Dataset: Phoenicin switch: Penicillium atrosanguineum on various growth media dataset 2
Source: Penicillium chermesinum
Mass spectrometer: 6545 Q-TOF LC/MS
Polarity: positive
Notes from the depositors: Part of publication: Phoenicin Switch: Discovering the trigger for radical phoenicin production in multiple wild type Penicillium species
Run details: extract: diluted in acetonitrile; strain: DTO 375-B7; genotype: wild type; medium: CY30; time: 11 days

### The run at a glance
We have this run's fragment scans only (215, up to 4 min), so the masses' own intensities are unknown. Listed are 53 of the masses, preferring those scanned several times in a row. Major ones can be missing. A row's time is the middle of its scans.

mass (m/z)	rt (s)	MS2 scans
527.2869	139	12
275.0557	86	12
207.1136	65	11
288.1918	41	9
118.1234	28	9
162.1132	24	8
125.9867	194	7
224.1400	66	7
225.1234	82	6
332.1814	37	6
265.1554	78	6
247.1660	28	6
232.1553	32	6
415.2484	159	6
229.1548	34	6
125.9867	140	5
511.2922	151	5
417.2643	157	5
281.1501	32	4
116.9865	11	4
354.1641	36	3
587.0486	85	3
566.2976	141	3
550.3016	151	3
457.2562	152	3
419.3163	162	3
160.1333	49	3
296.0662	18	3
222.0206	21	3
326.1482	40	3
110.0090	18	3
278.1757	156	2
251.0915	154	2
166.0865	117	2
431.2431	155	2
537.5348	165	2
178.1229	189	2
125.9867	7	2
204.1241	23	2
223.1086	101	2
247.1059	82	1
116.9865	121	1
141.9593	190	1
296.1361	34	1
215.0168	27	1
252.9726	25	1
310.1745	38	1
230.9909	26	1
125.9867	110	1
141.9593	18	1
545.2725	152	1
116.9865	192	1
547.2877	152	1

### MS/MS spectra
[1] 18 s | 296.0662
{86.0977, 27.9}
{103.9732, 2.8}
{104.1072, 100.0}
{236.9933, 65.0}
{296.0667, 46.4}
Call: Best structure, with high confidence: Glycero-3-phosphocholine, C[N+](C)(C)CCOP(=O)([O-])OCC(O)CO (C8H20NO6P, [M+K]+). Class: Glycerophospholipids.
Peak formulas, by exact mass: 86.0977 C5H12N+; 104.1072 C5H14NO+ choline; 236.9933 C5H11KO6P+ (piece *CCOP(=O)([O-])OCC(O)CO); 296.0667 C8H20KNO6P+ (precursor)
Ranked candidates for C8H20NO6P [M+K]+: Glycero-3-phosphocholine, C[N+](C)(C)CCOP(=O)([O-])OCC(O)CO, p=0.95; something else, p=0.05

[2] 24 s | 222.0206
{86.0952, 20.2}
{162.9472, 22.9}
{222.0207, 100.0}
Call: [M+K]+ of C5H13NO4S, probably choline sulfate, C[N+](C)(C)CCOS(=O)(=O)[O-].
Peak formulas, by exact mass: 86.0952 C5H12N+; 162.9472 C2H4KO4S+ loss of C3H9N; 222.0207 C5H13KNO4S+ (precursor)
Ranked candidates for C5H13NO4S [M+K]+: choline sulfate, C[N+](C)(C)CCOS(=O)(=O)[O-], p=0.74; something else, p=0.26

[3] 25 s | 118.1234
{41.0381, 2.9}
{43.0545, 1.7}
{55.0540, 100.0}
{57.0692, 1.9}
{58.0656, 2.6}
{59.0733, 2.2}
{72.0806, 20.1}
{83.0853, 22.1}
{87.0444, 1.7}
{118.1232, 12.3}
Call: Likely formula C6H15NO ([M+H]+, ion C6H16NO+).
Peak formulas, by exact mass: 55.0540 C4H7+; 72.0806 C4H10N+ loss of C2H6O; 83.0853 C6H11+ loss of H2O + NH3; 118.1232 C6H16NO+ (precursor)
Ranked candidates for C6H15NO [M+H]+: 6-Amino-1-hexanol, NCCCCCCO, p=0.10; something else, p=0.90

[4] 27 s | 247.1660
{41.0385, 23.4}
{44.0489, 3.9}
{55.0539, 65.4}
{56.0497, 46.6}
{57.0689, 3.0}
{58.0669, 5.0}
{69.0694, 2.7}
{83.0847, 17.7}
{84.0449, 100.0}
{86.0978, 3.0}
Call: Likely formula C11H22N2O4 ([M+H]+, ion C11H23N2O4+). Class: Carboxylic acids and derivatives.
Peak formulas, by exact mass: 41.0385 C3H5+; 55.0539 C4H7+; 56.0497 C3H6N+; 83.0847 C6H11+; 84.0449 C4H6NO+

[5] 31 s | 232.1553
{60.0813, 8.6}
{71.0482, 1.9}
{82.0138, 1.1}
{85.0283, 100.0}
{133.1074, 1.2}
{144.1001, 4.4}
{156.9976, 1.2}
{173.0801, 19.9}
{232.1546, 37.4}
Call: CAR 4:0, C11H22NO4, [M]+ (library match).
Peak formulas, by exact mass: 60.0813 C3H10N+; 71.0482 C4H7O+; 85.0283 C4H5O2+; 144.1001 C7H14NO2+ loss of C4H8O2; 173.0801 C8H13O4+ loss of C3H9N; 232.1546 C11H22NO4+ (precursor)

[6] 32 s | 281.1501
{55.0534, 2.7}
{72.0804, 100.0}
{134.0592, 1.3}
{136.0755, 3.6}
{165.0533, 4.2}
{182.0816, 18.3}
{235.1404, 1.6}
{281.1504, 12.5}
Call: [M+H]+, C14H20N2O4, c1cc(O)ccc1CC(NC(=O)C(N)C(C)C)C(=O)O, Val-Tyr [level 2]. Belongs to Organic acids and derivatives / Carboxylic acids and derivatives.
Peak formulas, by exact mass: 55.0534 C4H7+; 72.0804 C4H10N+ valine immonium; 136.0755 C8H10NO+ tyrosine immonium; 165.0533 C9H9O3+ (piece *C(Cc1ccc(O)cc1)C(=O)O); 182.0816 C9H12NO3+ (piece *NC(Cc1ccc(O)cc1)C(=O)O); 281.1504 C14H21N2O4+ (precursor)

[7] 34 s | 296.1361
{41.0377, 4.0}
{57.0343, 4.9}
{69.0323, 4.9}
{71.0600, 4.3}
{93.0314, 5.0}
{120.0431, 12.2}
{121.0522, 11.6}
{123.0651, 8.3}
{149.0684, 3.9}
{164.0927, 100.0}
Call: Level 3: C12H17N5O4 | [M+H]+ | N6,N6-Dimethyladenosine or isomer | CN(C)c1ncnc2c1ncn2C1OC(CO)C(O)C1O.
Peak formulas, by exact mass: 57.0343 C3H5O+; 69.0323 C4H5O+; 71.0600 C3H7N2+; 120.0431 C7H6NO+; 164.0927 C7H10N5+

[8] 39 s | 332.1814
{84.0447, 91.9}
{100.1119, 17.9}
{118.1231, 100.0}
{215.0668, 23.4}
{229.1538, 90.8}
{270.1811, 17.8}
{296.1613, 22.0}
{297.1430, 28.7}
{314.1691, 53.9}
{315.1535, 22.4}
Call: Likely formula C14H25N3O6 ([M+H]+, ion C14H26N3O6+). Class: Carboxylic acids and derivatives.
Peak formulas, by exact mass: 84.0447 C4H6NO+; 100.1119 C6H14N+; 118.1231 C6H16NO+; 215.0668 C8H11N2O5+; 229.1538 C11H21N2O3+; 270.1811 C13H24N3O3+ loss of CH2O3; 296.1613 C14H22N3O4+ loss of 2 H2O; 297.1430 C14H21N2O5+ loss of H2O + NH3; 314.1691 C14H24N3O5+ loss of H2O; 315.1535 C14H23N2O6+ loss of NH3

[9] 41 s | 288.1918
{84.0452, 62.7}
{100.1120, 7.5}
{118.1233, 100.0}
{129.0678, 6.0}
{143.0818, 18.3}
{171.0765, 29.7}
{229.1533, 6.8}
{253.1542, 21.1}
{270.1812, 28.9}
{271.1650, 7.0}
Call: Likely formula C13H25N3O4 ([M+H]+, ion C13H26N3O4+). Class: Carboxylic acids and derivatives.
Peak formulas, by exact mass: 84.0452 C4H6NO+; 100.1120 C6H14N+; 118.1233 C6H16NO+; 129.0678 C10H9+; 143.0818 C6H11N2O2+; 171.0765 C7H11N2O3+; 229.1533 C11H21N2O3+ loss of C2H5NO; 253.1542 C13H21N2O3+ loss of H2O + NH3; 270.1812 C13H24N3O3+ loss of H2O; 271.1650 C13H23N2O4+ loss of NH3

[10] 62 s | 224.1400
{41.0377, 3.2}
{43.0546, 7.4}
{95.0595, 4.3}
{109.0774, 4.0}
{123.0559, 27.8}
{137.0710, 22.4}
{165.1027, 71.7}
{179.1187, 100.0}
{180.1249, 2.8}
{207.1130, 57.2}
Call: Likely formula C11H17N3O2 ([M+H]+, ion C11H18N3O2+). Class: Diazines.
Peak formulas, by exact mass: 43.0546 C3H7+; 95.0595 C5H7N2+; 123.0559 C6H7N2O+; 137.0710 C7H9N2O+ loss of C4H9NO; 165.1027 C9H13N2O+ loss of C2H5NO; 179.1187 C10H15N2O+ loss of CH3NO; 207.1130 C11H15N2O2+ loss of NH3
Ranked candidates for C11H17N3O2 [M+H]+: 3-[6-(2-methylpropyl)-2-oxo-1H-pyrazin-3-yl]propanamide, CC(C)Cc1cnc(CCC(N)=O)c(=O)[nH]1, p=0.46; Aspergillusine A, CC(C)Cc1cc(=O)[nH]c(CCC(N)=O)n1, p=0.16; something else, p=0.38

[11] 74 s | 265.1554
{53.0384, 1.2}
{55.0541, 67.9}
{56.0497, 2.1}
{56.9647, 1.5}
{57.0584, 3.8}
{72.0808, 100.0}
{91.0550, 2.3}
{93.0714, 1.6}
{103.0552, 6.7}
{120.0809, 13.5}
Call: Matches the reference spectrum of Valylphenylalanine. Formula C14H20N2O3, ion [M+H]+, structure CC(C)C(N)C(=O)NC(Cc1ccccc1)C(=O)O. Compound class: Organic acids and derivatives > Carboxylic acids and derivatives.
Peak formulas, by exact mass: 53.0384 C4H5+; 55.0541 C4H7+; 56.0497 C3H6N+; 72.0808 C4H10N+ valine immonium; 93.0714 C7H9+ (piece *Cc1ccccc1); 103.0552 C8H7+; 120.0809 C8H10N+ phenylalanine immonium

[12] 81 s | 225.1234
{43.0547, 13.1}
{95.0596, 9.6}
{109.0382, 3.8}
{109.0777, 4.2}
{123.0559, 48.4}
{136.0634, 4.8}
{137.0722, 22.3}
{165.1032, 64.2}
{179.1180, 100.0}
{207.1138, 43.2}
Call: Likely formula C11H16N2O3 ([M+H]+, ion C11H17N2O3+). Class: Diazines.
Peak formulas, by exact mass: 43.0547 C3H7+; 95.0596 C5H7N2+; 123.0559 C6H7N2O+; 137.0722 C7H9N2O+ loss of C4H8O2; 165.1032 C9H13N2O+ loss of C2H4O2; 179.1180 C10H15N2O+ loss of CH2O2; 207.1138 C11H15N2O2+ loss of H2O
Ranked candidates for C11H16N2O3 [M+H]+: CC(C)Cc1cnc(CCC(=O)O)c(=O)[nH]1 (in silico), p=0.16; CC(C)Cc1ncc(CCC(=O)O)c(=O)[nH]1, p=0.06; CC(C)Cc1ncc(CCC(=O)O)nc1O (in silico), p=0.03; something else, p=0.75

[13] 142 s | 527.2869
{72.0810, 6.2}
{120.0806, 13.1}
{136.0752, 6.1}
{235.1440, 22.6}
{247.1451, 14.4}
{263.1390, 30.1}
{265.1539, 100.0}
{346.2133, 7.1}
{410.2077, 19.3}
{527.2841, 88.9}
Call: Likely formula C28H38N4O6 ([M+H]+, ion C28H39N4O6+).
Peak formulas, by exact mass: 72.0810 C4H10N+; 120.0806 C8H10N+; 136.0752 C8H10NO+; 235.1440 C13H19N2O2+; 263.1390 C14H19N2O3+; 265.1539 C14H21N2O3+; 410.2077 C23H28N3O4+; 527.2841 C28H39N4O6+ (precursor)
Ranked candidates for C28H38N4O6 [M+H]+: CC(C)C(N)C(=O)NC(Cc1ccc(O)cc1)C(=O)NC(Cc1ccccc1)C(=O)NC(C(=O)O)C(C)C (in silico), p=0.18; something else, p=0.82

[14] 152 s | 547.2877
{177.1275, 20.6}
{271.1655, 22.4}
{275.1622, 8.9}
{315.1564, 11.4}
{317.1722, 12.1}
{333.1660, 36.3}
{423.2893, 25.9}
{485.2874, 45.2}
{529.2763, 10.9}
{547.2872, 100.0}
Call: Tentatively CC=C(C)CC(C=C(C)C(O)C(C)C=C(C)C(O)C(C)C=CC(O)CC=CC(O)C(O)C(=O)O)C(=O)O or a related isomer (C28H44O9, [M+Na]+).
Peak formulas, by exact mass: 177.1275 C12H17O+; 423.2893 C26H40NaO3+; 485.2874 C27H42NaO6+ loss of CH2O3; 529.2763 C28H42NaO8+ loss of H2O; 547.2872 C28H44NaO9+ (precursor)
Ranked candidates for C28H44O9 [M+Na]+: CC=C(C)CC(C=C(C)C(O)C(C)C=C(C)C(O)C(C)C=CC(O)CC=CC(O)C(O)C(=O)O)C(=O)O, p=0.34; something else, p=0.66

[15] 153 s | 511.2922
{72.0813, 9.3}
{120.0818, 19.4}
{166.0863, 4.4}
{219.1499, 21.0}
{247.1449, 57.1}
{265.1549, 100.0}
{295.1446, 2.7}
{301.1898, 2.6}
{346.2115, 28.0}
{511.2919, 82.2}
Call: Likely formula C28H38N4O5 ([M+H]+, ion C28H39N4O5+).
Peak formulas, by exact mass: 72.0813 C4H10N+; 120.0818 C8H10N+; 166.0863 C9H12NO2+; 219.1499 C13H19N2O+; 511.2919 C28H39N4O5+ (precursor)
Ranked candidates for C28H38N4O5 [M+H]+: Bilaid A, CC(C)C(NC(=O)C(N)Cc1ccccc1)C(=O)NC(C(=O)NC(Cc1ccccc1)C(=O)O)C(C)C, p=0.44; CC(C)C(N)C(=O)NC(Cc1ccccc1)C(=O)NC(C(=O)NC(Cc1ccccc1)C(=O)O)C(C)C (in silico), p=0.03; something else, p=0.53

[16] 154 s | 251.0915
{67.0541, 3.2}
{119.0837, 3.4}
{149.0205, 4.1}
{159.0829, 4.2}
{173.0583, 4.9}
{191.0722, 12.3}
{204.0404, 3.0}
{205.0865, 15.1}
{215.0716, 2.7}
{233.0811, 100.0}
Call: Best structure, with high confidence: Citrinin, CC1=C2C(=COC(C)C2C)C(=O)C(C(=O)O)=C1O (C13H14O5, [M+H]+).
Peak formulas, by exact mass: 173.0583 C11H9O2+ loss of C2H6O3; 205.0865 C12H13O3+ loss of CH2O2; 233.0811 C13H13O4+ loss of H2O
Ranked candidates for C13H14O5 [M+H]+: Citrinin, CC1=C2C(=COC(C)C2C)C(=O)C(C(=O)O)=C1O, p=0.95; something else, p=0.05

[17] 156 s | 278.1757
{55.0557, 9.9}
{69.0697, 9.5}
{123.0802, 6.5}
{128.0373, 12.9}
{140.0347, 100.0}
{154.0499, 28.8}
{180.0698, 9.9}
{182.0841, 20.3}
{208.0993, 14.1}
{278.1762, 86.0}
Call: Formula C16H23NO3, ion [M+H]+. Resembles 2-hydroxy-6,6a,8,10-tetramethyl-6,7,8,9,10,10a-hexahydroisochromeno[4,3-c]pyridin-1-one (CC1CC(C)C2c3c(ccn(O)c3=O)OC(C)C2(C)C1) but not peak for peak; possibly an isomer. Class: Organoheterocyclic compounds > Benzopyrans.
Peak formulas, by exact mass: 140.0347 C6H6NO3+; 154.0499 C7H8NO3+; 278.1762 C16H24NO3+ (precursor)

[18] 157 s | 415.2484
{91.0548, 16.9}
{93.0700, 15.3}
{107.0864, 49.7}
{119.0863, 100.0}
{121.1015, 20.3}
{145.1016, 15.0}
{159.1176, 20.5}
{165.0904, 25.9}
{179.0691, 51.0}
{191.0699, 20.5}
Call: Likely formula C25H34O5 ([M+H]+, ion C25H35O5+).
Peak formulas, by exact mass: 91.0548 C7H7+; 93.0700 C7H9+; 107.0864 C8H11+; 119.0863 C9H11+; 121.1015 C9H13+; 145.1016 C11H13+; 159.1176 C12H15+; 165.0904 C10H13O2+; 179.0691 C10H11O3+; 191.0699 C11H11O3+
Ranked candidates for C25H34O5 [M+H]+: CC1=C2OC3(CC2(C)C(C)=C(C(=O)O)C1=O)C(C)CCC1C(C)(C)C(=O)CCC13C, p=0.21; something else, p=0.79

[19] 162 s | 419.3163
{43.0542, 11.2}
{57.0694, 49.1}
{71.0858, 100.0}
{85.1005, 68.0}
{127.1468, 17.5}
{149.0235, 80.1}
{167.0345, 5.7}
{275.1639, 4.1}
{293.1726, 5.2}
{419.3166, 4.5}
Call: [M+H]+ of C26H42O4; probably Diisononyl phthalate, CC(C)CCCCCCOC(=O)c1ccccc1C(=O)OCCCCCCC(C)C or a near isomer. This scan alone may not settle the call.
Peak formulas, by exact mass: 43.0542 C3H7+; 57.0694 C4H9+; 71.0858 C5H11+; 85.1005 C6H13+; 127.1468 C9H19+; 149.0235 C8H5O3+; 167.0345 C8H7O4+; 275.1639 C17H23O3+; 293.1726 C17H25O4+; 419.3166 C26H43O4+ (precursor)

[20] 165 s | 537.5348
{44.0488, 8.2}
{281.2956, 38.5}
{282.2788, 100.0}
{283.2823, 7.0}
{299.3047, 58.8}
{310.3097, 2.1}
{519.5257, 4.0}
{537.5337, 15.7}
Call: Tentatively N-[2-(hexadecanoylamino)ethyl]hexadecanamide, CCCCCCCCCCCCCCCC(=O)NCCNC(=O)CCCCCCCCCCCCCCC or a related isomer (C34H68N2O2, [M+H]+). Class: Fatty Acyls.
Peak formulas, by exact mass: 44.0488 C2H6N+; 281.2956 C18H37N2+; 282.2788 C18H36NO+; 299.3047 C18H39N2O+; 537.5337 C34H69N2O2+ (precursor)

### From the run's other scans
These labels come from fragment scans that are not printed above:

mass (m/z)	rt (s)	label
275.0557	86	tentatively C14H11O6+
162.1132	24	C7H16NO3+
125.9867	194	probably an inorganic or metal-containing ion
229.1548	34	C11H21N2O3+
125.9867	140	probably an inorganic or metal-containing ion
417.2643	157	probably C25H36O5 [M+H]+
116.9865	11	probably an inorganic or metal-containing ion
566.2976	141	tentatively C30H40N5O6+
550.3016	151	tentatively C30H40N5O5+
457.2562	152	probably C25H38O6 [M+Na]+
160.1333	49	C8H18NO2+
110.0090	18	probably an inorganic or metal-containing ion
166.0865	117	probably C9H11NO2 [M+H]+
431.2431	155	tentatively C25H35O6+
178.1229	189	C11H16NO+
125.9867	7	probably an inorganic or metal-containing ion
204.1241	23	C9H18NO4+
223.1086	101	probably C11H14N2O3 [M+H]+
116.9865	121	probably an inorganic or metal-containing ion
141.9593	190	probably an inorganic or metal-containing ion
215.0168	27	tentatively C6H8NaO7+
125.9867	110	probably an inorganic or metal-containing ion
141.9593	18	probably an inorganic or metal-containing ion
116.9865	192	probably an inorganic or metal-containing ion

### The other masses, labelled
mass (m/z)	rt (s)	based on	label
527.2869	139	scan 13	probably C28H38N4O6 [M+H]+
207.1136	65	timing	probably [M+H-NH3]+ of the molecule that gives 224.1400 (C11H17N3O2)
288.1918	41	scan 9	probably C13H25N3O4 [M+H]+
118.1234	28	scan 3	probably C6H15NO [M+H]+
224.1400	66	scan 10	probably C11H17N3O2 [M+H]+
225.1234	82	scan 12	probably C11H16N2O3 [M+H]+
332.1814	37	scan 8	probably C14H25N3O6 [M+H]+
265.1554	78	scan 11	putatively Valylphenylalanine, C14H20N2O3 [M+H]+
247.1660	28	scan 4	probably C11H22N2O4 [M+H]+
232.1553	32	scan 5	putatively CAR 4:0, C11H22NO4 [M]+
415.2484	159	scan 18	probably C25H34O5 [M+H]+
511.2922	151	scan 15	probably C28H38N4O5 [M+H]+
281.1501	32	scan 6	putatively Val-Tyr, C14H20N2O4 [M+H]+
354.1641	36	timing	probably [M+Na]+ of the molecule that gives 332.1814 (C14H25N3O6)
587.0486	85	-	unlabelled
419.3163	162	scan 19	likely Diisononyl phthalate or an isomer, C26H42O4 [M+H]+, usually a lab contaminant
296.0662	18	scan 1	Glycero-3-phosphocholine, C8H20NO6P [M+K]+
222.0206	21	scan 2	likely choline sulfate, C5H13NO4S [M+K]+
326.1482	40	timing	probably [M+K]+ of the molecule that gives 288.1918 (C13H25N3O4)
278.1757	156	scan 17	tentatively 2-hydroxy-6,6a,8,10-tetramethyl-6,7,8,9,10,10a-hexahydroisochromeno[4,3-c]pyridin-1-one or an isomer, C16H23NO3 [M+H]+
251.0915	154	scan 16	Citrinin, C13H14O5 [M+H]+
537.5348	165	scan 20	tentatively N-[2-(hexadecanoylamino)ethyl]hexadecanamide or an isomer, C34H68N2O2 [M+H]+, usually a lab contaminant
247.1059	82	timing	probably [M+Na]+ of the molecule that gives 225.1234 (C11H16N2O3)
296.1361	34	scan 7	tentatively N6,N6-Dimethyladenosine or an isomer, C12H17N5O4 [M+H]+
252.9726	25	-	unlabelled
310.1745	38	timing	probably [M+Na]+ of the molecule that gives 288.1918 (C13H25N3O4)
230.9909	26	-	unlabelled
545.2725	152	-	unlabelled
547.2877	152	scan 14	tentatively CC=C(C)CC(C=C(C)C(O)C(C)C=C(C)C(O)C(C)C=CC(O)CC=CC(O)C(O)C(=O)O)C(=O)O or an isomer, C28H44O9 [M+Na]+

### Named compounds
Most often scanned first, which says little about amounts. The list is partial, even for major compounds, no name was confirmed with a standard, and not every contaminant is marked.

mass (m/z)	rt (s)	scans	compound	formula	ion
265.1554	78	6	putatively Valylphenylalanine	C14H20N2O3	[M+H]+
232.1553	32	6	putatively CAR 4:0	C11H22NO4	[M]+
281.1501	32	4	putatively Val-Tyr	C14H20N2O4	[M+H]+
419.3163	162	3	likely Diisononyl phthalate or an isomer, usually a lab contaminant	C26H42O4	[M+H]+
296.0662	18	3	Glycero-3-phosphocholine	C8H20NO6P	[M+K]+
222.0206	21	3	likely choline sulfate	C5H13NO4S	[M+K]+
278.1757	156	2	tentatively 2-hydroxy-6,6a,8,10-tetramethyl-6,7,8,9,10,10a-hexahydroisochromeno[4,3-c]pyridin-1-one or an isomer	C16H23NO3	[M+H]+
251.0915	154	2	Citrinin	C13H14O5	[M+H]+
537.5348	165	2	tentatively N-[2-(hexadecanoylamino)ethyl]hexadecanamide or an isomer, usually a lab contaminant	C34H68N2O2	[M+H]+
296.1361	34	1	tentatively N6,N6-Dimethyladenosine or an isomer	C12H17N5O4	[M+H]+
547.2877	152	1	tentatively CC=C(C)CC(C=C(C)C(O)C(C)C=C(C)C(O)C(C)C=CC(O)CC=CC(O)C(O)C(=O)O)C(=O)O or an isomer	C28H44O9	[M+Na]+